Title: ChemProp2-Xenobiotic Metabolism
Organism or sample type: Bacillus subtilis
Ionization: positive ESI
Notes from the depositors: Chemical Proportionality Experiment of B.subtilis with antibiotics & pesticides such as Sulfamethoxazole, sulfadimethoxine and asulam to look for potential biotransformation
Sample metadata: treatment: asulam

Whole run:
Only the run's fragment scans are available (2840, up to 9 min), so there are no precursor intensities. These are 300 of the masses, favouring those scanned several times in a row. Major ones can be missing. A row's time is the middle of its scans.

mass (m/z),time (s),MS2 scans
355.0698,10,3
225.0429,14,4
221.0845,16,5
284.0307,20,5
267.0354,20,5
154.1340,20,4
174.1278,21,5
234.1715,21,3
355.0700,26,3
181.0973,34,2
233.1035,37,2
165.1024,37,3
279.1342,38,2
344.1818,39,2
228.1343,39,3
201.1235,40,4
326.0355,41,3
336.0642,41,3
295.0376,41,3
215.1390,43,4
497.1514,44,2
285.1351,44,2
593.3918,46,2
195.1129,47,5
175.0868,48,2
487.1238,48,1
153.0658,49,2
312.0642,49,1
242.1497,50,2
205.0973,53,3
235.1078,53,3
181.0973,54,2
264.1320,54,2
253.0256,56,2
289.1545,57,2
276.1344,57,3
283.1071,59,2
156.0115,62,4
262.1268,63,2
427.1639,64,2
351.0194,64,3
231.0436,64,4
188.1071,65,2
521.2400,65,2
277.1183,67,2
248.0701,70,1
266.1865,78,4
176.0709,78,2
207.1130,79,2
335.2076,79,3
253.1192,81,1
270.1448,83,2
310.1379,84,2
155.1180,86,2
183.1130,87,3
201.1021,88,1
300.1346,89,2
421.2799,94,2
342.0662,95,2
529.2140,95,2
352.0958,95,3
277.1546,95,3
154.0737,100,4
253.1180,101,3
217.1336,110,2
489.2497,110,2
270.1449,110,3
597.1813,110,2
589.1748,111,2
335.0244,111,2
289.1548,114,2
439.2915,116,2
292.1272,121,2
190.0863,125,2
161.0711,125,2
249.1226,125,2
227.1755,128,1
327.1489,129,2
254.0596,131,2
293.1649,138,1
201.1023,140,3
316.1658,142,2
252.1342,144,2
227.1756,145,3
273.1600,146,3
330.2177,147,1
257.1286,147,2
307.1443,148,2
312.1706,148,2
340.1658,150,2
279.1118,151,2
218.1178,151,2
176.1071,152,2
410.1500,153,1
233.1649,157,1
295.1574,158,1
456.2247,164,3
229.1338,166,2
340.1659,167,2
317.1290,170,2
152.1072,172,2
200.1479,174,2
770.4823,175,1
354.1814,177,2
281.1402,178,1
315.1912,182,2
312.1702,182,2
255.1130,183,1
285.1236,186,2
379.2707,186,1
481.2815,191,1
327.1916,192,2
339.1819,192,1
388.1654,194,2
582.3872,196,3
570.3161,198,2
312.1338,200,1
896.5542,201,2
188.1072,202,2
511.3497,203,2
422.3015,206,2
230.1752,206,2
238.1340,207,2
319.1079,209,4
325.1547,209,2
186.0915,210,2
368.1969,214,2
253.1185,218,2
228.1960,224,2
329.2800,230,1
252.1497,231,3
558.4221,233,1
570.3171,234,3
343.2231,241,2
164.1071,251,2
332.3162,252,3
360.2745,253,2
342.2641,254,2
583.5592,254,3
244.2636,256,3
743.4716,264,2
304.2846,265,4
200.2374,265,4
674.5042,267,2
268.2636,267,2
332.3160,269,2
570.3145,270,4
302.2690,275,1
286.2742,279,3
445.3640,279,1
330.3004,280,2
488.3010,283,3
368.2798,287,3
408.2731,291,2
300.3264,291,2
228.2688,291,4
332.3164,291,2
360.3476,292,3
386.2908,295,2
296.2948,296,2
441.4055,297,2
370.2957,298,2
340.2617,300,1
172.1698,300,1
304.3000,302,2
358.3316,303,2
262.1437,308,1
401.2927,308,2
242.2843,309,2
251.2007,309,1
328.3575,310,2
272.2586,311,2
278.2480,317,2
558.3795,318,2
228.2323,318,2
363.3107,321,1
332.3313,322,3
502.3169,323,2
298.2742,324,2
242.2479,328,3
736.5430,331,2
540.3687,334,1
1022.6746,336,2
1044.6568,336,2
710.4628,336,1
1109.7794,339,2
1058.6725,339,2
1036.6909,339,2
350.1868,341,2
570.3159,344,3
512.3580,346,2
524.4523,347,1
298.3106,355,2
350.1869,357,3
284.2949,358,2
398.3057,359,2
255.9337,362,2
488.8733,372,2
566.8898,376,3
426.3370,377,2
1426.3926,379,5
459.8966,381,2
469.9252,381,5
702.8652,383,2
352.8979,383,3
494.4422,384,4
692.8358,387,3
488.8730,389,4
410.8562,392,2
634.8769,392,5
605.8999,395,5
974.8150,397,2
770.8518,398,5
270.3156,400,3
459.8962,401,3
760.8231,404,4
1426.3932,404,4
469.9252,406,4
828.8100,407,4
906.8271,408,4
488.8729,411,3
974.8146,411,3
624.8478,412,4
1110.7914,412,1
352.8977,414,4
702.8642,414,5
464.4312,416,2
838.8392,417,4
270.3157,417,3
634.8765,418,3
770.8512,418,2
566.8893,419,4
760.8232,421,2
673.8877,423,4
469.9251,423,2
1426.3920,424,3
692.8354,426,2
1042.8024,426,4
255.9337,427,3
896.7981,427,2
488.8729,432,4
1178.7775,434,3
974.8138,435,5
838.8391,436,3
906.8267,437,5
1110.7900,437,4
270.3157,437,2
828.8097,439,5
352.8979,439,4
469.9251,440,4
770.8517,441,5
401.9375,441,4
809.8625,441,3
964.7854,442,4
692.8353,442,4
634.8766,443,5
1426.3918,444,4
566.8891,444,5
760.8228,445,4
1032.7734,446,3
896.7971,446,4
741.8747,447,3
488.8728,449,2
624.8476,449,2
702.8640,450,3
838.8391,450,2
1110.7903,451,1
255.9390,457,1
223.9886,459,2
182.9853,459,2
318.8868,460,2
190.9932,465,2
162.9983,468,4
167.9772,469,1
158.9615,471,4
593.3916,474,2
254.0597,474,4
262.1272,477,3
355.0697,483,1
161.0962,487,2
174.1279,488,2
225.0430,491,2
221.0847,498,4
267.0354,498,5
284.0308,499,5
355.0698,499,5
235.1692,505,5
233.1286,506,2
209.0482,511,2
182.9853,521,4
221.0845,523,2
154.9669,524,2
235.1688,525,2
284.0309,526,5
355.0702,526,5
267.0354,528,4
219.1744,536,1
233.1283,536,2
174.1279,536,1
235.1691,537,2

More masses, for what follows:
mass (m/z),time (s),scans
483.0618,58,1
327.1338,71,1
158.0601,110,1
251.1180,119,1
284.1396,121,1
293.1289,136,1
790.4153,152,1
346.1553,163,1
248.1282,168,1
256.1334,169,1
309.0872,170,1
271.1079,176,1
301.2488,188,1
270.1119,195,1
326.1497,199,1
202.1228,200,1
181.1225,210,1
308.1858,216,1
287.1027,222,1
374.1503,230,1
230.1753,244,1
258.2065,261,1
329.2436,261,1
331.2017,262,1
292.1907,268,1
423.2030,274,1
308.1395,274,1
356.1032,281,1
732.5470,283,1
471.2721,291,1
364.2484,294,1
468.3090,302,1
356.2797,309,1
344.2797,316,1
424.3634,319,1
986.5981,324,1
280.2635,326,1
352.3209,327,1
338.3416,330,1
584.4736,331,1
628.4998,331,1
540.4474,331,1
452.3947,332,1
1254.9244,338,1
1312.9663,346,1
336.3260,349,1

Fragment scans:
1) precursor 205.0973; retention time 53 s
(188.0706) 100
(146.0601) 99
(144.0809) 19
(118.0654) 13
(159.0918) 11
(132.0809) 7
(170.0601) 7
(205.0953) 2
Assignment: [M+H]+, C11H12N2O2, NC(Cc1c[nH]c2ccccc12)C(=O)O, Tryptophan [level 2] Alternative with the same formula: O=C(O)CNCc1c[nH]c2ccccc12. (Indoles and derivatives).
Peak assignments:
- 118.0654 C8H8N+ (C3H5NO2 lost)
- 132.0809 C9H10N+ (C2H3NO2 lost)
- 144.0809 C10H10N+ (CH3NO2 lost)
- 146.0601 C9H8NO+ (C2H5NO lost)
- 159.0918 C10H11N2+ (CH2O2 lost)
- 170.0601 C11H8NO+ (H2O + NH3 lost)
- 188.0706 C11H10NO2+ (NH3 lost)
- 205.0953 C11H13N2O2+ (precursor)

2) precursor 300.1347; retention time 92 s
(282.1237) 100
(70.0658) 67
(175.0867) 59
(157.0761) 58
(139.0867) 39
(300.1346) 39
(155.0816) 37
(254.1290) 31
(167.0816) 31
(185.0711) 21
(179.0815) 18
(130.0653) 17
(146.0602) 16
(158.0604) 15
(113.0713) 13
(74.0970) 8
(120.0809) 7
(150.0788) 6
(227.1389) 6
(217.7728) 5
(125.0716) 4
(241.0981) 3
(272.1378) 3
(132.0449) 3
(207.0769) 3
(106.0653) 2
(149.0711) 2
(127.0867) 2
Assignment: Tentatively O=C1C2CC3(O)c4ccccc4NC3N2C(=O)C2CCCN12 or a related isomer (C16H17N3O3, [M+H]+). Likely class: Indoles and derivatives.
Peak assignments:
- 70.0658 C4H8N+
- 74.0970 C4H12N+
- 113.0713 C5H9N2O+ (C11H9NO2 lost)
- 120.0809 C8H10N+ (C8H8N2O3 lost)
- 130.0653 C9H8N+ (C7H10N2O3 lost)
- 139.0867 C7H11N2O+ (C9H7NO2 lost)
- 146.0602 C9H8NO+ (C7H10N2O2 lost)
- 155.0816 C7H11N2O2+ (C9H7NO lost)
- 157.0761 C10H9N2+ (C6H9NO3 lost)
- 158.0604 C10H8NO+ (C6H10N2O2 lost)
- 167.0816 C8H11N2O2+ (C8H7NO lost)
- 175.0867 C10H11N2O+ (C6H7NO2 lost)
- 179.0815 C9H11N2O2+ (C7H7NO lost)
- 185.0711 C11H9N2O+ (C5H9NO2 lost)
- 254.1290 C15H16N3O+ (CH2O2 lost)
- 282.1237 C16H16N3O2+ (H2O lost)
- 300.1346 C16H18N3O3+ (precursor)

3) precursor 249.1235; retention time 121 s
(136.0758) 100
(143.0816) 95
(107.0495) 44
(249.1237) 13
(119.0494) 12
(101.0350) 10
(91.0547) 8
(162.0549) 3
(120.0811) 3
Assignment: [M+H]+ of C13H16N2O3; best candidate, uncertain: 5-[(4-hydroxyphenyl)methyl]-3-propylimidazolidine-2,4-dione, CCCN1C(=O)NC(Cc2ccc(O)cc2)C1=O.
Peak assignments:
- 91.0547 C7H7+ (C6H10N2O3 lost)
- 101.0350 C3H5N2O2+ (C10H12O lost)
- 107.0495 C7H7O+ (C6H10N2O2 lost)
- 119.0494 C8H7O+ (C5H10N2O2 lost)
- 136.0758 C8H10NO+ (C5H7NO2 lost)
- 143.0816 C6H11N2O2+ (C7H6O lost)
- 249.1237 C13H17N2O3+ (precursor)
Candidates for C13H16N2O3 [M+H]+, with the chance of each:
- 5-[(4-hydroxyphenyl)methyl]-3-propylimidazolidine-2,4-dione, CCCN1C(=O)NC(Cc2ccc(O)cc2)C1=O 68%
- not listed 32%

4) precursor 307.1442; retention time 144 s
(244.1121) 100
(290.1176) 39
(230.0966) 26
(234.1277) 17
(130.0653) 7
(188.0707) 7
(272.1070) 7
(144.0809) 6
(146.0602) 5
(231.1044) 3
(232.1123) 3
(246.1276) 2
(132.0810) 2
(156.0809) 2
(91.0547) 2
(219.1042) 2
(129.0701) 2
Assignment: Likely O=C(O)C1Cc2c([nH]c3ccccc23)C(Cc2ccccc2)N1 (C19H18N2O2, [M+H]+).
Peak assignments:
- 130.0653 C9H8N+ indolylmethyl (quinolinium)
- 144.0809 C10H10N+ (C9H9NO2 lost)
- 146.0602 C9H8NO+ (C10H11NO lost)
- 188.0707 C11H10NO2+ (C8H9N lost)
- 230.0966 C17H12N+ (C2H7NO2 lost)
- 234.1277 C17H16N+ (C2H3NO2 lost)
- 244.1121 C18H14N+ (CH5NO2 lost)
- 272.1070 C19H14NO+ (H2O + NH3 lost)
- 290.1176 C19H16NO2+ (NH3 lost)
Candidates for C19H18N2O2 [M+H]+, with the chance of each:
- O=C(O)C1Cc2c([nH]c3ccccc23)C(Cc2ccccc2)N1 70%
- not listed 30%

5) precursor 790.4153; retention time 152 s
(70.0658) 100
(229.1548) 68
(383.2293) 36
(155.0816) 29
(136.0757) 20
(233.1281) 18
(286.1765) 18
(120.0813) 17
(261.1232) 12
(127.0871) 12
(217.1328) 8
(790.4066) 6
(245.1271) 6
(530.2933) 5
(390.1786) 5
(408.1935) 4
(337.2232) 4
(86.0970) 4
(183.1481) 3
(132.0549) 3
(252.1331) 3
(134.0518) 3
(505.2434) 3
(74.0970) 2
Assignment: Tentatively CCC(C)C(NC(=O)C1CCCN1C(=O)CNC(=O)C1CCCN1C(=O)C(Cc1ccccc1)NC(=O)C1CCCN1C(=O)C(N)Cc1ccc(O)cc1)C(=O)O or a related isomer (C41H55N7O9, [M+H]+).
Peak assignments:
- 70.0658 C4H8N+
- 120.0813 C8H10N+
- 127.0871 C6H11N2O+
- 136.0757 C8H10NO+
- 155.0816 C7H11N2O2+
- 229.1548 C11H21N2O3+
- 233.1281 C13H17N2O2+
- 261.1232 C14H17N2O3+
- 286.1765 C13H24N3O4+
- 390.1786 C18H24N5O5+
- 530.2933 C22H40N7O8+
- 790.4066 C41H56N7O9+ (precursor)

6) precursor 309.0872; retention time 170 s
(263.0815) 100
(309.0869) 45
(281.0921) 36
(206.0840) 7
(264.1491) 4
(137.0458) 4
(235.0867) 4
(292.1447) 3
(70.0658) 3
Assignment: Likely Flazin, O=C(O)c1cc2c([nH]c3ccccc32)c(-c2ccc(CO)o2)n1 (C17H12N2O4, [M+H]+).
Peak assignments:
- 263.0815 C16H11N2O2+ (CH2O2 lost)
- 281.0921 C16H13N2O3+ (CO lost)
- 309.0869 C17H13N2O4+ (precursor)
Candidates for C17H12N2O4 [M+H]+, with the chance of each:
- Flazin, O=C(O)c1cc2c([nH]c3ccccc32)c(-c2ccc(CO)o2)n1 76%
- not listed 24%

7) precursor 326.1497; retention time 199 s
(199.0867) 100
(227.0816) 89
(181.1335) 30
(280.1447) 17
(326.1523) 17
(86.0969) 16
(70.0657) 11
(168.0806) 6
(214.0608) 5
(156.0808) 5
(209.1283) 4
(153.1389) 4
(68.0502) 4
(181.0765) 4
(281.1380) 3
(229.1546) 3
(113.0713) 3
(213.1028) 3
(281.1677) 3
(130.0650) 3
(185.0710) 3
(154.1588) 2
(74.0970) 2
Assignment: Likely Cc1nc(C(=O)NC(C(=O)O)C(C)C)cc2c1[nH]c1ccccc12 (C18H19N3O3, [M+H]+).
Peak assignments:
- 68.0502 C4H6N+
- 70.0657 C4H8N+
- 86.0969 C5H12N+
- 156.0808 C11H10N+ (C7H10N2O3 lost)
- 168.0806 C12H10N+ (C6H10N2O3 lost)
- 181.0765 C12H9N2+ from *c1cc2c([nH]c3ccccc32)c(C)n1
- 199.0867 C12H11N2O+ (C6H9NO2 lost)
- 214.0608 C11H8N3O2+ (C7H12O lost)
- 227.0816 C13H11N2O2+ (C5H9NO lost)
- 280.1447 C17H18N3O+ (CH2O2 lost)
- 326.1523 C18H20N3O3+ (precursor)
Candidates for C18H19N3O3 [M+H]+, with the chance of each:
- Cc1nc(C(=O)NC(C(=O)O)C(C)C)cc2c1[nH]c1ccccc12 74%
- not listed 26%

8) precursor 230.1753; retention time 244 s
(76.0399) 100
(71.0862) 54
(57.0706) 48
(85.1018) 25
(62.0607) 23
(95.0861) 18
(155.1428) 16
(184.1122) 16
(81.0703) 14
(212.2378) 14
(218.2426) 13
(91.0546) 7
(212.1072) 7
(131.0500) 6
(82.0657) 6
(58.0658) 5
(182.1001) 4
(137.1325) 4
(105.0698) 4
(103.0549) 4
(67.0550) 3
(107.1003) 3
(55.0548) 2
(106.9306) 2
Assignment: Tentatively Gly-C10:0, CCCCCCCCCC(=O)NCC(=O)O or a related isomer (C12H23NO3, [M+H]+). Likely class: Carboxylic acids and derivatives.
Peak assignments:
- 57.0706 C4H9+ (C8H15NO3 lost)
- 58.0658 C3H8N+ (C9H16O3 lost)
- 62.0607 C2H8NO+ (C10H16O2 lost)
- 71.0862 C5H11+ (C7H13NO3 lost)
- 76.0399 C2H6NO2+ (C10H18O lost)
- 81.0703 C6H9+ (C6H15NO3 lost)
- 82.0657 C5H8N+ (C7H16O3 lost)
- 85.1018 C6H13+ (C6H11NO3 lost)
- 91.0546 C7H7+
- 95.0861 C7H11+ (C5H13NO3 lost)
- 155.1428 C10H19O+ (C2H5NO2 lost)
Candidates for C12H23NO3 [M+H]+, with the chance of each:
- Gly-C10:0, CCCCCCCCCC(=O)NCC(=O)O 44%
- not listed 56%

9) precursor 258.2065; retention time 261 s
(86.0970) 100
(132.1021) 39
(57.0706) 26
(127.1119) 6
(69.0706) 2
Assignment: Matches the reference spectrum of Leu-C8:0. Formula C14H27NO3, ion [M+H]+, structure CCCCCCCC(=O)NC(CC(C)C)C(=O)O. Stereochemistry is not determined.
Peak assignments:
- 57.0706 C4H9+
- 69.0706 C5H9+ (C9H19NO3 lost)
- 86.0970 C5H12N+ (C9H16O3 lost)
- 127.1119 C8H15O+ (C6H13NO2 lost)
- 132.1021 C6H14NO2+ (C8H14O lost)

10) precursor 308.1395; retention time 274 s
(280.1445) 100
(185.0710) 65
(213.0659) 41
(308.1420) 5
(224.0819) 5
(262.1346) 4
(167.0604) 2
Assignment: Likely CC(C)CC(NC(=O)c1cc2c(cn1)[nH]c1ccccc12)C(=O)O or a close isomer (C18H19N3O3, [M+H-H2O]+).
Peak assignments:
- 185.0710 C11H9N2O+ (C7H9NO lost)
- 213.0659 C12H9N2O2+ (C6H9N lost)
- 224.0819 C13H10N3O+ (C5H8O lost)
- 262.1346 C17H16N3+ (CH2O2 lost)
- 280.1445 C17H18N3O+ (CO lost)
- 308.1420 C18H18N3O2+ (precursor)

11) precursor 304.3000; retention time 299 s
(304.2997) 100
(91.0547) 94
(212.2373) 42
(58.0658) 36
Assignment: Benzododecinium, CCCCCCCCCCCC[N+](C)(C)Cc1ccccc1 or a close isomer (C21H38N, [M]+). Likely class: Benzene and substituted derivatives.
Peak assignments:
- 58.0658 C3H8N+
- 91.0547 C7H7+
- 212.2373 C14H30N+ (C7H8 lost)
- 304.2997 C21H38N+ (precursor)

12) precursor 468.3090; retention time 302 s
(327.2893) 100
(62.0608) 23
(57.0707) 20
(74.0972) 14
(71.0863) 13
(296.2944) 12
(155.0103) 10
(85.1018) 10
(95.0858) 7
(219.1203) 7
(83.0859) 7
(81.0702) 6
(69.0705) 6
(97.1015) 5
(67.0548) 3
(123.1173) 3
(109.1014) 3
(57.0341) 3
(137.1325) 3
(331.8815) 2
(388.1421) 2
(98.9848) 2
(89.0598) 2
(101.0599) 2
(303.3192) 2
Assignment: Fragments are those of a lysophosphatidylethanolamine. Mass fits LPE 17:0, C22H46NO7P, as [M+H]+. The spectrum gives chain length, not branching or attachment site.
Peak assignments:
- 57.0707 C4H9+
- 62.0608 C2H8NO+
- 69.0705 C5H9+
- 71.0863 C5H11+
- 74.0972 C4H12N+
- 81.0702 C6H9+
- 83.0859 C6H11+
- 85.1018 C6H13+
- 95.0858 C7H11+
- 97.1015 C7H13+
- 155.0103 C3H8O5P+
- 296.2944 C19H38NO+ (C3H9O6P lost)
- 327.2893 C20H39O3+ (C2H8NO4P lost)

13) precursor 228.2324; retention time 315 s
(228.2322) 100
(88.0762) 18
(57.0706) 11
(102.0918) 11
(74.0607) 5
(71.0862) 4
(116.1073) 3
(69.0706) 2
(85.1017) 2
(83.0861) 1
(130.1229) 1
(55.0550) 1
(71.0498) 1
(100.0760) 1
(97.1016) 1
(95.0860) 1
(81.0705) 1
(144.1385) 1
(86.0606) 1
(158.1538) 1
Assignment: Tetradecanamide, CCCCCCCCCCCCCC(N)=O or a close isomer (C14H29NO, [M+H]+). Likely class: Fatty Acyls.
Peak assignments:
- 55.0550 C4H7+ (C10H23NO lost)
- 57.0706 C4H9+ (C10H21NO lost)
- 69.0706 C5H9+ (C9H21NO lost)
- 71.0498 C4H7O+ (C10H23N lost)
- 71.0862 C5H11+ (C9H19NO lost)
- 74.0607 C3H8NO+ (C11H22 lost)
- 83.0861 C6H11+ (C8H19NO lost)
- 85.1017 C6H13+ (C8H17NO lost)
- 88.0762 C4H10NO+ (C10H20 lost)
- 95.0860 C7H11+
- 97.1016 C7H13+ (C7H17NO lost)
- 100.0760 C5H10NO+ (C9H20 lost)
- 102.0918 C5H12NO+ (C9H18 lost)
- 116.1073 C6H14NO+ (C8H16 lost)
- 130.1229 C7H16NO+ (C7H14 lost)
- 228.2322 C14H30NO+ (precursor)

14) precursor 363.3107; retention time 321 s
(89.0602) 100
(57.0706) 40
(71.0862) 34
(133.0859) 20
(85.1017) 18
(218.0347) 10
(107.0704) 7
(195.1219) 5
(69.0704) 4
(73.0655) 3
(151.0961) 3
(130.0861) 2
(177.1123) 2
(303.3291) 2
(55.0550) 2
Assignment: Likely 3,6,9,12-Tetraoxatetracosan-1-ol, CCCCCCCCCCCCOCCOCCOCCOCCO or a close isomer (C20H42O5, [M+H]+). Likely class: Organooxygen compounds.
Peak assignments:
- 57.0706 C4H9+
- 71.0862 C5H11+
- 85.1017 C6H13+
- 107.0704 C4H11O3+

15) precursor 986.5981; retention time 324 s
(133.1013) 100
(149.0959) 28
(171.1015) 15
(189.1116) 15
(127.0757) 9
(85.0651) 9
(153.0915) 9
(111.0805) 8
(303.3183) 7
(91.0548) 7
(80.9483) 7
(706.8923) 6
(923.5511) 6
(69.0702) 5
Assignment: Likely CCCc1ccc(C2OC(C(O)CO)C3OC(c4ccc(CCC)cc4)OC(CCC)C3O2)cc1 (C29H40O6, [2M+NH4]+). Another ion of the same compound would help confirm this.
Peak assignments:
- 69.0702 C5H9+
- 85.0651 C5H9O+
- 91.0548 C7H7+ benzyl/tropylium
- 111.0805 C7H11O+
- 127.0757 C7H11O2+
- 133.1013 C10H13+
- 149.0959 C10H13O+
- 153.0915 C9H13O2+
- 171.1015 C9H15O3+
- 189.1116 C9H17O4+

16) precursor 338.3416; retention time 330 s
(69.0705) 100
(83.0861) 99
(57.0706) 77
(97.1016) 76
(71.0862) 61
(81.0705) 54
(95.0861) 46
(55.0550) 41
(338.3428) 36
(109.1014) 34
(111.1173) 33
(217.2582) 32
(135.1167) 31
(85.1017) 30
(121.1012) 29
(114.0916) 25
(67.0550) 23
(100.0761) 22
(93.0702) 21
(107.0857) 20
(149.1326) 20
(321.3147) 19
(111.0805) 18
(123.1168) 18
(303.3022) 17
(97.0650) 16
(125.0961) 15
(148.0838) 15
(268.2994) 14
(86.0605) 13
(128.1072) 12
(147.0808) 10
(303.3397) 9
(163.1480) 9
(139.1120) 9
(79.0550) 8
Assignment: Likely the lipid FA 22:1 amide (C22H43NO, [M+H]+).
Peak assignments:
- 55.0550 C4H7+
- 57.0706 C4H9+
- 67.0550 C5H7+
- 69.0705 C5H9+
- 71.0862 C5H11+
- 79.0550 C6H7+
- 81.0705 C6H9+
- 83.0861 C6H11+
- 85.1017 C6H13+
- 86.0605 C4H8NO+
- 93.0702 C7H9+
- 95.0861 C7H11+
- 97.0650 C6H9O+
- 97.1016 C7H13+
- 100.0761 C5H10NO+
- 107.0857 C8H11+
- 109.1014 C8H13+
- 111.0805 C7H11O+
- 111.1173 C8H15+
- 114.0916 C6H12NO+
- 121.1012 C9H13+
- 123.1168 C9H15+
- 125.0961 C8H13O+
- 128.1072 C7H14NO+
- 135.1167 C10H15+
- 139.1120 C9H15O+ (C13H29N lost)
- 149.1326 C11H17+
- 163.1480 C12H19+
- 338.3428 C22H44NO+ (precursor)

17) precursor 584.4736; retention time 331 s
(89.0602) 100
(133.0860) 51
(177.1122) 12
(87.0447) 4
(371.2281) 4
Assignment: Tentatively CCCCCCCCCCCCCCOCCOCCOCCOCCOCCOCCOCCOCCO or a related isomer (C30H62O9, [M+NH4]+). Likely class: Organooxygen compounds.
Peak assignments:
- 87.0447 C4H7O2+
- 89.0602 C4H9O2+
- 133.0860 C6H13O3+
- 177.1122 C8H17O4+

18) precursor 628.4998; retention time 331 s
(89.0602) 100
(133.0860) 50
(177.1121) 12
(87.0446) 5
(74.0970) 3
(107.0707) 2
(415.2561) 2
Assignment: Tentatively CCCCCCCCCCCCCCOCCOCCOCCOCCOCCOCCOCCOCCOCCO or a related isomer (C32H66O10, [M+NH4]+). Likely class: Organooxygen compounds.
Peak assignments:
- 87.0446 C4H7O2+
- 89.0602 C4H9O2+
- 133.0860 C6H13O3+
- 177.1121 C8H17O4+

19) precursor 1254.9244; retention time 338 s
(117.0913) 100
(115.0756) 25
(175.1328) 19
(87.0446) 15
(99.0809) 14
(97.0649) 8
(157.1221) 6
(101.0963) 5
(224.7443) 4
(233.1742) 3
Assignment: Likely CC(O)COC(C)COC(C)COC(C)COC(C)COC(C)COC(C)COC(C)COC(C)COC(C)COC(C)COC(C)COC(C)COC(C)COC(C)COC(C)COC(C)COC(C)COC(C)COC(C)COC(C)CO (C63H128O22, [M+NH4]+).
Peak assignments:
- 87.0446 C4H7O2+
- 97.0649 C6H9O+
- 99.0809 C6H11O+
- 101.0963 C6H13O+
- 115.0756 C6H11O2+
- 117.0913 C6H13O2+
- 157.1221 C9H17O2+
- 175.1328 C9H19O3+
Candidates for C63H128O22 [M+NH4]+, with the chance of each:
- CC(O)COC(C)COC(C)COC(C)COC(C)COC(C)COC(C)COC(C)COC(C)COC(C)COC(C)COC(C)COC(C)COC(C)COC(C)COC(C)COC(C)COC(C)COC(C)COC(C)COC(C)CO 77%
- not listed 23%

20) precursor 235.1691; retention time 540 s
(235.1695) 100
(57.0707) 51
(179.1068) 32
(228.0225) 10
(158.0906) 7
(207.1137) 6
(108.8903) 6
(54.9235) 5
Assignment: [M+H]+ of C15H22O2; best candidate, uncertain: 3,5-Ditert-butyl-4-hydroxybenzaldehyde, CC(C)(C)c1cc(C=O)cc(C(C)(C)C)c1O.
Peak assignments:
- 57.0707 C4H9+ (C11H14O2 lost)
- 179.1068 C11H15O2+ (C4H8 lost)
- 235.1695 C15H23O2+ (precursor)
Candidates for C15H22O2 [M+H]+, with the chance of each:
- 3,5-Ditert-butyl-4-hydroxybenzaldehyde, CC(C)(C)c1cc(C=O)cc(C(C)(C)C)c1O 52%
- 3,5-Di-tert-butylsalicylaldehyde, CC(C)(C)c1cc(C=O)c(O)c(C(C)(C)C)c1 4%
- not listed 44%

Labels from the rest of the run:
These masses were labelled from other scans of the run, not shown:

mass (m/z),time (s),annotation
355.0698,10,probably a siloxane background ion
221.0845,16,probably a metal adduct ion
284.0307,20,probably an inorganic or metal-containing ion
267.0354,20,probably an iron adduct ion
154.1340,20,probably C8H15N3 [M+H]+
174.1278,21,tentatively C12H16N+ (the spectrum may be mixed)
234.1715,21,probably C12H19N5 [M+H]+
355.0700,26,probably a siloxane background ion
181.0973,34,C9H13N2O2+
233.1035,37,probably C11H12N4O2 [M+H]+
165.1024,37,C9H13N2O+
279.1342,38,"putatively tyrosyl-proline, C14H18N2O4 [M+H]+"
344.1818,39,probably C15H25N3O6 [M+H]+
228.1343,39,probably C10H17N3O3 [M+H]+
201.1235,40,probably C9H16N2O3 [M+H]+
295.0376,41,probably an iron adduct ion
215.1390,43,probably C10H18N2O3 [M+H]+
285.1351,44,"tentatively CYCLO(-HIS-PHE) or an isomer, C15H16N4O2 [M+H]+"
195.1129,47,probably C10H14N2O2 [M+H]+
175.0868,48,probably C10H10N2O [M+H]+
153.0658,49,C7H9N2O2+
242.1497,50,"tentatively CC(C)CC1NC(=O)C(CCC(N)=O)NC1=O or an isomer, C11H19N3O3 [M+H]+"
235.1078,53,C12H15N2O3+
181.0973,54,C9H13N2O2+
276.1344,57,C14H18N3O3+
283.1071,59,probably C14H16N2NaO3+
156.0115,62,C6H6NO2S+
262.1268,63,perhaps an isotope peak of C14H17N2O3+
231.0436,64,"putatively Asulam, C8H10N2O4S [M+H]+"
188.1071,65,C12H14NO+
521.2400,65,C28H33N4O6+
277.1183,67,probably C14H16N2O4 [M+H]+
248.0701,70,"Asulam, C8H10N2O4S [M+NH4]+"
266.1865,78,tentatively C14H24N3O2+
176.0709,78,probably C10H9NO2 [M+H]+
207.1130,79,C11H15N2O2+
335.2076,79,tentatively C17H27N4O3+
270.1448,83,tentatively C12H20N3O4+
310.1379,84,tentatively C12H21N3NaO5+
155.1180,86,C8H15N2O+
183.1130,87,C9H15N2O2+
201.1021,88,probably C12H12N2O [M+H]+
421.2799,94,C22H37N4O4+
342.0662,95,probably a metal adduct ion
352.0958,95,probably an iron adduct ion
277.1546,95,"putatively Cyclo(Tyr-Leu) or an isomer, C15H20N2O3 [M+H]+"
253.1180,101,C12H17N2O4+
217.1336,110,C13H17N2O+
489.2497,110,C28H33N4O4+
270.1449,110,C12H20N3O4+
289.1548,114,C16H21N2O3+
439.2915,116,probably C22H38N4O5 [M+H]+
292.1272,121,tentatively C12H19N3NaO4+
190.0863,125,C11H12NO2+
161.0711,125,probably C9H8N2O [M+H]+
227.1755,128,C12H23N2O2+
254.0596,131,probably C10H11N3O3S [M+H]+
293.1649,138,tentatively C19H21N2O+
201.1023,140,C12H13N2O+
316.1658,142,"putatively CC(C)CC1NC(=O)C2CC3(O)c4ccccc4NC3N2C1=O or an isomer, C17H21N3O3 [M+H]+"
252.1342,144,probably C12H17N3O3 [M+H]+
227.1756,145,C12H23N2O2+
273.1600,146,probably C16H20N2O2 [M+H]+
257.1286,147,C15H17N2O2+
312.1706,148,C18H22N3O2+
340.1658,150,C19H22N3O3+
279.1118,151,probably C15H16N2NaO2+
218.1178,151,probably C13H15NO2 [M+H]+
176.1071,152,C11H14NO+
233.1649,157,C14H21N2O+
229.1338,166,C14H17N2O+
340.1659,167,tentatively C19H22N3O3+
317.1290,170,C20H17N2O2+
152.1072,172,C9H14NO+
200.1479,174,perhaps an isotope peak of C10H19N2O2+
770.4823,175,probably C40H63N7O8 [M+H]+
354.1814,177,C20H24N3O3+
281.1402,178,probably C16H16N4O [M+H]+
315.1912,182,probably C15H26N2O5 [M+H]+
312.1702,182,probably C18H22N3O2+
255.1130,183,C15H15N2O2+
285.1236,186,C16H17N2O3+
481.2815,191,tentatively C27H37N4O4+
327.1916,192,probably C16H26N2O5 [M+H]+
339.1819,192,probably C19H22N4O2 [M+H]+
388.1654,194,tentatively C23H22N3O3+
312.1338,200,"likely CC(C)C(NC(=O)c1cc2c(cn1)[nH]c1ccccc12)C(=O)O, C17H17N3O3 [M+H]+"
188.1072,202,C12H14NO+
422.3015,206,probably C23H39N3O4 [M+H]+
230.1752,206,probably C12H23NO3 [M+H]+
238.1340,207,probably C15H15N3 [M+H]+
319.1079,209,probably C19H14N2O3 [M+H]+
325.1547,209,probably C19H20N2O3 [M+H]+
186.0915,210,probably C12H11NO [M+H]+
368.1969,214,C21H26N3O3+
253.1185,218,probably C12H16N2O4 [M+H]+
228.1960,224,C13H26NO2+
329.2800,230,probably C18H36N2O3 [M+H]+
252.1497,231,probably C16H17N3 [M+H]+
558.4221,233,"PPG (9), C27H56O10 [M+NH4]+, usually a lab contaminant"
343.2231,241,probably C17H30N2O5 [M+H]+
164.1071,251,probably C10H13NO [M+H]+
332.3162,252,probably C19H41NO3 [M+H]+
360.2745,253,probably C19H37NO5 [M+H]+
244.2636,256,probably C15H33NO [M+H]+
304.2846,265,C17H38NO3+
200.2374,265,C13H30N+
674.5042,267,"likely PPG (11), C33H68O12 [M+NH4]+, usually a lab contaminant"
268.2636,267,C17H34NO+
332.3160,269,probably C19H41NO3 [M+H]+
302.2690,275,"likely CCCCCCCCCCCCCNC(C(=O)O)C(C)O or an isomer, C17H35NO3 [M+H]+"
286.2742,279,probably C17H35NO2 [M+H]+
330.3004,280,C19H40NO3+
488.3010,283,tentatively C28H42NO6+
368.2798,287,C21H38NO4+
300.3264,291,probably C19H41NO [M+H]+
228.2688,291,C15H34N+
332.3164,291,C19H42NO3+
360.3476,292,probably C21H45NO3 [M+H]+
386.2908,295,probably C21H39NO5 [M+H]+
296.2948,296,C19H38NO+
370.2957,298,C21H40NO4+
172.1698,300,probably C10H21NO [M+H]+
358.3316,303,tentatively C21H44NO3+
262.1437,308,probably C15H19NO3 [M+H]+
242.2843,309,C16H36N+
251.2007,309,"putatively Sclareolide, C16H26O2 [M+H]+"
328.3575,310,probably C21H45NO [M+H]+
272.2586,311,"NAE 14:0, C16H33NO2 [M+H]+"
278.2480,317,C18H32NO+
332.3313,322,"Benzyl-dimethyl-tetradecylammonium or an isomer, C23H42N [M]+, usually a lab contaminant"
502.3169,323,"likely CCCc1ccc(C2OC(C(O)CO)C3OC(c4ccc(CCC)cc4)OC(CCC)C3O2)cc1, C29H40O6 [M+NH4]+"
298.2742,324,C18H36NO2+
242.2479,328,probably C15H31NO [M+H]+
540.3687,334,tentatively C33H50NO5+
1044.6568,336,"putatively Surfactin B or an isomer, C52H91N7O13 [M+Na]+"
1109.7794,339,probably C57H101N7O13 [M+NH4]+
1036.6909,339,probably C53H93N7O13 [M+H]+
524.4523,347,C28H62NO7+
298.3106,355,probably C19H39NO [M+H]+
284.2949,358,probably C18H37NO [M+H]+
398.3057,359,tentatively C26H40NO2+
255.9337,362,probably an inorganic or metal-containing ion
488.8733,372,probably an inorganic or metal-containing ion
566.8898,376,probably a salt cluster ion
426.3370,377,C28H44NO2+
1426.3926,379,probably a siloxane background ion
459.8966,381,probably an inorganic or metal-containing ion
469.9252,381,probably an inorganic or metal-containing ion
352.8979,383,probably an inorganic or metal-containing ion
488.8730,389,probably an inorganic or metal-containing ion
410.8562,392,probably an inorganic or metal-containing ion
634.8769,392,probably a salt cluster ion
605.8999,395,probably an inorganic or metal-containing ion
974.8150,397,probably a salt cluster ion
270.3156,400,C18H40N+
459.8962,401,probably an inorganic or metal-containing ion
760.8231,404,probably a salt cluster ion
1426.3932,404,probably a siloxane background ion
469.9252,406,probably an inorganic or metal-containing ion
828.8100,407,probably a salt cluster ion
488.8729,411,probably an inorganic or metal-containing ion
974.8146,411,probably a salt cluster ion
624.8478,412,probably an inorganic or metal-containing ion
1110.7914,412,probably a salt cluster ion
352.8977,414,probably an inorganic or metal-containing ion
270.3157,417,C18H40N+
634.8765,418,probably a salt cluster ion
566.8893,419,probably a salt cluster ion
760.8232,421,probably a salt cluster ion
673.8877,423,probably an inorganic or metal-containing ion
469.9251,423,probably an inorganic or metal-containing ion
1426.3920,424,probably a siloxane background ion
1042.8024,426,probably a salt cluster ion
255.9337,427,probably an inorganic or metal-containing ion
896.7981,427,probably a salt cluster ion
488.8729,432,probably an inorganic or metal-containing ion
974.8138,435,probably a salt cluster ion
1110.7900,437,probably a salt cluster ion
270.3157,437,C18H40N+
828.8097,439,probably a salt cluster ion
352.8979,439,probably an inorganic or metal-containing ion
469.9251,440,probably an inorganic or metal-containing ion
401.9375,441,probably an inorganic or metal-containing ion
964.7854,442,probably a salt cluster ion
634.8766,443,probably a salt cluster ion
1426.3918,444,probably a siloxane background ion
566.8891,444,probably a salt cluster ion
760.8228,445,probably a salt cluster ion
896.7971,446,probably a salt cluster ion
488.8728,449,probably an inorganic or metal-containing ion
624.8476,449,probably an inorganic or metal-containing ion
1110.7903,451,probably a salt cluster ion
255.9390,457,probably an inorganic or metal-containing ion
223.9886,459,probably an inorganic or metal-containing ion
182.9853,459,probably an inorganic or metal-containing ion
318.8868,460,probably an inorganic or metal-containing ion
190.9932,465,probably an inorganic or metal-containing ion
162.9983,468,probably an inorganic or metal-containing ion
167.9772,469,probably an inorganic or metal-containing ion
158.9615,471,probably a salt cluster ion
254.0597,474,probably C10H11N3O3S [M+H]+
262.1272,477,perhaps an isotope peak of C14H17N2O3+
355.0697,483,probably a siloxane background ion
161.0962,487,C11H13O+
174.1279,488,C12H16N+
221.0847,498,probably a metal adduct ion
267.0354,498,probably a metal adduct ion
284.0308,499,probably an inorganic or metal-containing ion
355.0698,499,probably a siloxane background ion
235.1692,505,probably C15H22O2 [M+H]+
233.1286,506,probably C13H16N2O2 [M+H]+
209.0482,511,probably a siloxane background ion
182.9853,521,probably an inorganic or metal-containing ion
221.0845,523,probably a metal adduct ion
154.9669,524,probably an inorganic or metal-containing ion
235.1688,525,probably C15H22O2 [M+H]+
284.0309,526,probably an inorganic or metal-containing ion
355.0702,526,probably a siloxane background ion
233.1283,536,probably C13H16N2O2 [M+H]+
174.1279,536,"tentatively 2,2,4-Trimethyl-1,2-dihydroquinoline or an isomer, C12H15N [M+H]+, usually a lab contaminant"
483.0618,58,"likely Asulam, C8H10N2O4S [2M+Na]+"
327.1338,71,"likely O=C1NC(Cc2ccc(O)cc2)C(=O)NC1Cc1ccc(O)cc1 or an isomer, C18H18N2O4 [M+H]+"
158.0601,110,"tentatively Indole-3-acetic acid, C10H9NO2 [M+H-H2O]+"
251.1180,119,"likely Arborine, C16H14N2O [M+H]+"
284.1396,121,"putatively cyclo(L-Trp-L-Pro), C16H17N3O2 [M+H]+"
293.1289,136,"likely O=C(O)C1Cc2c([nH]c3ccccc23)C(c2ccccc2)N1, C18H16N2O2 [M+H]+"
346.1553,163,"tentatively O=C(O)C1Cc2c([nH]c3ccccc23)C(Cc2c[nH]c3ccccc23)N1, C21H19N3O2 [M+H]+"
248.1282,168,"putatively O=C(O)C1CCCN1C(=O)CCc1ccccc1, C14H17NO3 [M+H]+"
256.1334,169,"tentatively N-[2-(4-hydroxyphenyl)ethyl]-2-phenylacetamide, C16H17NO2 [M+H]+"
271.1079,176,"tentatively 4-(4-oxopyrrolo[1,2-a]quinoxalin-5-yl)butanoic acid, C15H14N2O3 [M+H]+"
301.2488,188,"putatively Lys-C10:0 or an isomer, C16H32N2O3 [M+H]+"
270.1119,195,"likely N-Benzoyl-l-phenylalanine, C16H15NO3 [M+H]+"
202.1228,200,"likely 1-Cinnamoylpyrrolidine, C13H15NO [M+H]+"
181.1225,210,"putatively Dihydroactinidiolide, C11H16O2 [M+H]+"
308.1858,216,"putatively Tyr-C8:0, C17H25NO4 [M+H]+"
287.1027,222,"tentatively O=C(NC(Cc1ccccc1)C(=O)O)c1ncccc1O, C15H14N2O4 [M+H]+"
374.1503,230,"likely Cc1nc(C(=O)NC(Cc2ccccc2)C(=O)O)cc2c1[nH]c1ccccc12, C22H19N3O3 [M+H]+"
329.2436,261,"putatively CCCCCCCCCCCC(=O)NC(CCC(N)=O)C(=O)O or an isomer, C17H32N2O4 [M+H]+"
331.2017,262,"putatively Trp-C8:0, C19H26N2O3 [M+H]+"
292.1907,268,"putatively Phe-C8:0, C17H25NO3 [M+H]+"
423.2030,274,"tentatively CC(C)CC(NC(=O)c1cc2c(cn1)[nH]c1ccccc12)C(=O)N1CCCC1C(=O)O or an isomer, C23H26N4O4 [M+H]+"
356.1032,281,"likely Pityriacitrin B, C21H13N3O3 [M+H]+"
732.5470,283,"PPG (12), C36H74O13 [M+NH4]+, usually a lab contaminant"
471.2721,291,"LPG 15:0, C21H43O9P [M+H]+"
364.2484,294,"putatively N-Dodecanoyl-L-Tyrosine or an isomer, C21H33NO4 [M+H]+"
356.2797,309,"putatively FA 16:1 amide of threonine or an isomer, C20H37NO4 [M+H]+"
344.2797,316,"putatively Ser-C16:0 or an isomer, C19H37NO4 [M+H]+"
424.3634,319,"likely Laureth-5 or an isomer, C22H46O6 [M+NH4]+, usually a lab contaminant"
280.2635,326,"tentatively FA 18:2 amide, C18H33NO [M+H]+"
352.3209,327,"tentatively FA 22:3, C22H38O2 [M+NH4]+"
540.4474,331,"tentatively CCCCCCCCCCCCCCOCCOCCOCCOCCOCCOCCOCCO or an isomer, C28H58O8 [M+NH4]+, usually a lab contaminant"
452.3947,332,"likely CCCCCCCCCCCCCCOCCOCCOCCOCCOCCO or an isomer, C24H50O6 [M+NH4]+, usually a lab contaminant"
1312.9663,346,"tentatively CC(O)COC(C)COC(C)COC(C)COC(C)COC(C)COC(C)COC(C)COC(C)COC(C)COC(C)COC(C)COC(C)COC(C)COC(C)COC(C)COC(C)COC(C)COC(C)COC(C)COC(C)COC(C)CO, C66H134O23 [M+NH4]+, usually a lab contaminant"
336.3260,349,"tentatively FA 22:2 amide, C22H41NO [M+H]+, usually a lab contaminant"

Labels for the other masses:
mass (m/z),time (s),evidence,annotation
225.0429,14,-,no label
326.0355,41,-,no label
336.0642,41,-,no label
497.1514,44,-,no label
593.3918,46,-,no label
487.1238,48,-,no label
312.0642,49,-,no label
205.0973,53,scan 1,"putatively Tryptophan or an isomer, C11H12N2O2 [M+H]+"
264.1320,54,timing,probably [M+Na]+ of the molecule that gives 242.1497 (tentatively CC(C)CC1NC(=O)C(CCC(N)=O)NC1=O or an isomer)
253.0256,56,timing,probably [M+Na]+ of the molecule that gives 483.0618 (likely Asulam)
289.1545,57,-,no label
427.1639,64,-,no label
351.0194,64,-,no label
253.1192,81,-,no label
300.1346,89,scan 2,"tentatively O=C1C2CC3(O)c4ccccc4NC3N2C(=O)C2CCCN12 or an isomer, C16H17N3O3 [M+H]+"
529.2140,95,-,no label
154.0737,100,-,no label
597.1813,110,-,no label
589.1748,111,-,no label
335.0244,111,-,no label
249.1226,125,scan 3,"tentatively 5-[(4-hydroxyphenyl)methyl]-3-propylimidazolidine-2,4-dione, C13H16N2O3 [M+H]+"
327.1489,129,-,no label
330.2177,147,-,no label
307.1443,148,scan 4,"likely O=C(O)C1Cc2c([nH]c3ccccc23)C(Cc2ccccc2)N1, C19H18N2O2 [M+H]+"
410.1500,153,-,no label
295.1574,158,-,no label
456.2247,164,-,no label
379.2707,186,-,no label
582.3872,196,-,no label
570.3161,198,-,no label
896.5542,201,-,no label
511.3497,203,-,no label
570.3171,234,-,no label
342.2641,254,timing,probably [M+H-H2O]+ of the molecule that gives 360.2745 (C19H37NO5)
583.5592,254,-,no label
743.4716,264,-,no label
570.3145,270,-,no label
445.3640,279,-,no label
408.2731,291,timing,probably [M+Na]+ of the molecule that gives 386.2908 (C21H39NO5)
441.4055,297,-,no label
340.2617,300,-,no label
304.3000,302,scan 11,"Benzododecinium or an isomer, C21H38N [M]+, usually a lab contaminant"
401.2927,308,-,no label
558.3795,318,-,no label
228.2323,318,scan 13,"Tetradecanamide or an isomer, C14H29NO [M+H]+, usually a lab contaminant"
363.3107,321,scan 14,"likely 3,6,9,12-Tetraoxatetracosan-1-ol or an isomer, C20H42O5 [M+H]+, usually a lab contaminant"
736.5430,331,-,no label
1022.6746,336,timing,probably [M+H]+ of the molecule that gives 1044.6568 (putatively Surfactin B or an isomer)
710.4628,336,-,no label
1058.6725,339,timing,probably [M+Na]+ of the molecule that gives 1036.6909 (C53H93N7O13)
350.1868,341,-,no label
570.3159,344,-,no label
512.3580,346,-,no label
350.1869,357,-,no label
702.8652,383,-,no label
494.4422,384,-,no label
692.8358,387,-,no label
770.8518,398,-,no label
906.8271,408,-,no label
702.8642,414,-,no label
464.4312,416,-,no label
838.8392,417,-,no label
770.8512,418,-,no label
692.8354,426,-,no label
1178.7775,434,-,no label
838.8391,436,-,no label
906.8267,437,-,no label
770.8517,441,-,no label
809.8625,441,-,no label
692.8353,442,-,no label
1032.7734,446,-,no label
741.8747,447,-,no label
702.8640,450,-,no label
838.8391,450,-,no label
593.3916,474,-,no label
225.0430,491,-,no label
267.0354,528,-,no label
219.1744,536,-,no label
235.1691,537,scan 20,"tentatively 3,5-Ditert-butyl-4-hydroxybenzaldehyde, C15H22O2 [M+H]+, usually a lab contaminant"
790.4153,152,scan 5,"tentatively CCC(C)C(NC(=O)C1CCCN1C(=O)CNC(=O)C1CCCN1C(=O)C(Cc1ccccc1)NC(=O)C1CCCN1C(=O)C(N)Cc1ccc(O)cc1)C(=O)O or an isomer, C41H55N7O9 [M+H]+"
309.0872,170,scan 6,"likely Flazin, C17H12N2O4 [M+H]+"
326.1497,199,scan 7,"likely Cc1nc(C(=O)NC(C(=O)O)C(C)C)cc2c1[nH]c1ccccc12, C18H19N3O3 [M+H]+"
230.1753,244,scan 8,"tentatively Gly-C10:0 or an isomer, C12H23NO3 [M+H]+"
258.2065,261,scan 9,"putatively Leu-C8:0 or an isomer, C14H27NO3 [M+H]+"
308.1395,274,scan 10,"likely CC(C)CC(NC(=O)c1cc2c(cn1)[nH]c1ccccc12)C(=O)O or an isomer, C18H19N3O3 [M+H-H2O]+"
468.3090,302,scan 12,"LPE 17:0, C22H46NO7P [M+H]+"
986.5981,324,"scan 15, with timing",probably [2M+NH4]+ of the molecule that gives 502.3169 (C29H40O6)
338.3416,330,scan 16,"likely FA 22:1 amide, C22H43NO [M+H]+, usually a lab contaminant"
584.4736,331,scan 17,"tentatively CCCCCCCCCCCCCCOCCOCCOCCOCCOCCOCCOCCOCCO or an isomer, C30H62O9 [M+NH4]+, usually a lab contaminant"
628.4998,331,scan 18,"tentatively CCCCCCCCCCCCCCOCCOCCOCCOCCOCCOCCOCCOCCOCCO or an isomer, C32H66O10 [M+NH4]+, usually a lab contaminant"
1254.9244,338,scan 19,"likely CC(O)COC(C)COC(C)COC(C)COC(C)COC(C)COC(C)COC(C)COC(C)COC(C)COC(C)COC(C)COC(C)COC(C)COC(C)COC(C)COC(C)COC(C)COC(C)COC(C)COC(C)CO, C63H128O22 [M+NH4]+, usually a lab contaminant"

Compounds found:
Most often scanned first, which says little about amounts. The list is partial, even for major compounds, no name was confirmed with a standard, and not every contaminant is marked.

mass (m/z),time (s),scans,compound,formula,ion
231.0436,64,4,putatively Asulam,C8H10N2O4S,[M+H]+
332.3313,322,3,"Benzyl-dimethyl-tetradecylammonium or an isomer, usually a lab contaminant",C23H42N,[M]+
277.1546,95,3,putatively Cyclo(Tyr-Leu) or an isomer,C15H20N2O3,[M+H]+
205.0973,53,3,putatively Tryptophan or an isomer,C11H12N2O2,[M+H]+
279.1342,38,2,putatively tyrosyl-proline,C14H18N2O4,[M+H]+
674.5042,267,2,"likely PPG (11), usually a lab contaminant",C33H68O12,[M+NH4]+
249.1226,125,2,"tentatively 5-[(4-hydroxyphenyl)methyl]-3-propylimidazolidine-2,4-dione",C13H16N2O3,[M+H]+
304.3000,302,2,"Benzododecinium or an isomer, usually a lab contaminant",C21H38N,[M]+
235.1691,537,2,"tentatively 3,5-Ditert-butyl-4-hydroxybenzaldehyde, usually a lab contaminant",C15H22O2,[M+H]+
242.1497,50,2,tentatively CC(C)CC1NC(=O)C(CCC(N)=O)NC1=O or an isomer,C11H19N3O3,[M+H]+
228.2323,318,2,"Tetradecanamide or an isomer, usually a lab contaminant",C14H29NO,[M+H]+
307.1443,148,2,likely O=C(O)C1Cc2c([nH]c3ccccc23)C(Cc2ccccc2)N1,C19H18N2O2,[M+H]+
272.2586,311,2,NAE 14:0,C16H33NO2,[M+H]+
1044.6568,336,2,putatively Surfactin B or an isomer,C52H91N7O13,[M+Na]+
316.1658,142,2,putatively CC(C)CC1NC(=O)C2CC3(O)c4ccccc4NC3N2C1=O or an isomer,C17H21N3O3,[M+H]+
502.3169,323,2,likely CCCc1ccc(C2OC(C(O)CO)C3OC(c4ccc(CCC)cc4)OC(CCC)C3O2)cc1,C29H40O6,[M+NH4]+
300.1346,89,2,tentatively O=C1C2CC3(O)c4ccccc4NC3N2C(=O)C2CCCN12 or an isomer,C16H17N3O3,[M+H]+
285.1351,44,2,tentatively CYCLO(-HIS-PHE) or an isomer,C15H16N4O2,[M+H]+
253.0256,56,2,likely Asulam,C8H10N2O4S,probably [M+Na]+
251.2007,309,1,putatively Sclareolide,C16H26O2,[M+H]+
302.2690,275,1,likely CCCCCCCCCCCCCNC(C(=O)O)C(C)O or an isomer,C17H35NO3,[M+H]+
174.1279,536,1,"tentatively 2,2,4-Trimethyl-1,2-dihydroquinoline or an isomer, usually a lab contaminant",C12H15N,[M+H]+
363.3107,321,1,"likely 3,6,9,12-Tetraoxatetracosan-1-ol or an isomer, usually a lab contaminant",C20H42O5,[M+H]+
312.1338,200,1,likely CC(C)C(NC(=O)c1cc2c(cn1)[nH]c1ccccc12)C(=O)O,C17H17N3O3,[M+H]+
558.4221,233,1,"PPG (9), usually a lab contaminant",C27H56O10,[M+NH4]+
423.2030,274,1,tentatively CC(C)CC(NC(=O)c1cc2c(cn1)[nH]c1ccccc12)C(=O)N1CCCC1C(=O)O or an isomer,C23H26N4O4,[M+H]+
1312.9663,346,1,"tentatively CC(O)COC(C)COC(C)COC(C)COC(C)COC(C)COC(C)COC(C)COC(C)COC(C)COC(C)COC(C)COC(C)COC(C)COC(C)COC(C)COC(C)COC(C)COC(C)COC(C)COC(C)COC(C)CO, usually a lab contaminant",C66H134O23,[M+NH4]+
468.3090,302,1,LPE 17:0,C22H46NO7P,[M+H]+
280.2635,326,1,tentatively FA 18:2 amide,C18H33NO,[M+H]+
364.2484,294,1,putatively N-Dodecanoyl-L-Tyrosine or an isomer,C21H33NO4,[M+H]+
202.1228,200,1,likely 1-Cinnamoylpyrrolidine,C13H15NO,[M+H]+
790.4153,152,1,tentatively CCC(C)C(NC(=O)C1CCCN1C(=O)CNC(=O)C1CCCN1C(=O)C(Cc1ccccc1)NC(=O)C1CCCN1C(=O)C(N)Cc1ccc(O)cc1)C(=O)O or an isomer,C41H55N7O9,[M+H]+
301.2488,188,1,putatively Lys-C10:0 or an isomer,C16H32N2O3,[M+H]+
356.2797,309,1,putatively FA 16:1 amide of threonine or an isomer,C20H37NO4,[M+H]+
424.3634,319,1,"likely Laureth-5 or an isomer, usually a lab contaminant",C22H46O6,[M+NH4]+
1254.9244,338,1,"likely CC(O)COC(C)COC(C)COC(C)COC(C)COC(C)COC(C)COC(C)COC(C)COC(C)COC(C)COC(C)COC(C)COC(C)COC(C)COC(C)COC(C)COC(C)COC(C)COC(C)COC(C)CO, usually a lab contaminant",C63H128O22,[M+NH4]+
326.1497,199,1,likely Cc1nc(C(=O)NC(C(=O)O)C(C)C)cc2c1[nH]c1ccccc12,C18H19N3O3,[M+H]+
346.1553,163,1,tentatively O=C(O)C1Cc2c([nH]c3ccccc23)C(Cc2c[nH]c3ccccc23)N1,C21H19N3O2,[M+H]+
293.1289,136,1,likely O=C(O)C1Cc2c([nH]c3ccccc23)C(c2ccccc2)N1,C18H16N2O2,[M+H]+
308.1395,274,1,likely CC(C)CC(NC(=O)c1cc2c(cn1)[nH]c1ccccc12)C(=O)O or an isomer,C18H19N3O3,[M+H-H2O]+
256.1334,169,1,tentatively N-[2-(4-hydroxyphenyl)ethyl]-2-phenylacetamide,C16H17NO2,[M+H]+
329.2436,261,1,putatively CCCCCCCCCCCC(=O)NC(CCC(N)=O)C(=O)O or an isomer,C17H32N2O4,[M+H]+
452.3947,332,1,"likely CCCCCCCCCCCCCCOCCOCCOCCOCCOCCO or an isomer, usually a lab contaminant",C24H50O6,[M+NH4]+
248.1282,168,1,putatively O=C(O)C1CCCN1C(=O)CCc1ccccc1,C14H17NO3,[M+H]+
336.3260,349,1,"tentatively FA 22:2 amide, usually a lab contaminant",C22H41NO,[M+H]+
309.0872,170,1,likely Flazin,C17H12N2O4,[M+H]+
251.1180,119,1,likely Arborine,C16H14N2O,[M+H]+
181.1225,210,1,putatively Dihydroactinidiolide,C11H16O2,[M+H]+
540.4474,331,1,"tentatively CCCCCCCCCCCCCCOCCOCCOCCOCCOCCOCCOCCO or an isomer, usually a lab contaminant",C28H58O8,[M+NH4]+
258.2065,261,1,putatively Leu-C8:0 or an isomer,C14H27NO3,[M+H]+
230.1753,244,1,tentatively Gly-C10:0 or an isomer,C12H23NO3,[M+H]+
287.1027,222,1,tentatively O=C(NC(Cc1ccccc1)C(=O)O)c1ncccc1O,C15H14N2O4,[M+H]+
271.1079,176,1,"tentatively 4-(4-oxopyrrolo[1,2-a]quinoxalin-5-yl)butanoic acid",C15H14N2O3,[M+H]+
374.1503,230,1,likely Cc1nc(C(=O)NC(Cc2ccccc2)C(=O)O)cc2c1[nH]c1ccccc12,C22H19N3O3,[M+H]+
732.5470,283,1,"PPG (12), usually a lab contaminant",C36H74O13,[M+NH4]+
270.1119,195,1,likely N-Benzoyl-l-phenylalanine,C16H15NO3,[M+H]+
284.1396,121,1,putatively cyclo(L-Trp-L-Pro),C16H17N3O2,[M+H]+
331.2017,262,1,putatively Trp-C8:0,C19H26N2O3,[M+H]+
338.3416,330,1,"likely FA 22:1 amide, usually a lab contaminant",C22H43NO,[M+H]+
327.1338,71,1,likely O=C1NC(Cc2ccc(O)cc2)C(=O)NC1Cc1ccc(O)cc1 or an isomer,C18H18N2O4,[M+H]+
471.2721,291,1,LPG 15:0,C21H43O9P,[M+H]+
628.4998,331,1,"tentatively CCCCCCCCCCCCCCOCCOCCOCCOCCOCCOCCOCCOCCOCCO or an isomer, usually a lab contaminant",C32H66O10,[M+NH4]+
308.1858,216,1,putatively Tyr-C8:0,C17H25NO4,[M+H]+
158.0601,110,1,tentatively Indole-3-acetic acid,C10H9NO2,[M+H-H2O]+
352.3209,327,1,tentatively FA 22:3,C22H38O2,[M+NH4]+
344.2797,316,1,putatively Ser-C16:0 or an isomer,C19H37NO4,[M+H]+
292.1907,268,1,putatively Phe-C8:0,C17H25NO3,[M+H]+
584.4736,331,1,"tentatively CCCCCCCCCCCCCCOCCOCCOCCOCCOCCOCCOCCOCCO or an isomer, usually a lab contaminant",C30H62O9,[M+NH4]+
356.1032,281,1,likely Pityriacitrin B,C21H13N3O3,[M+H]+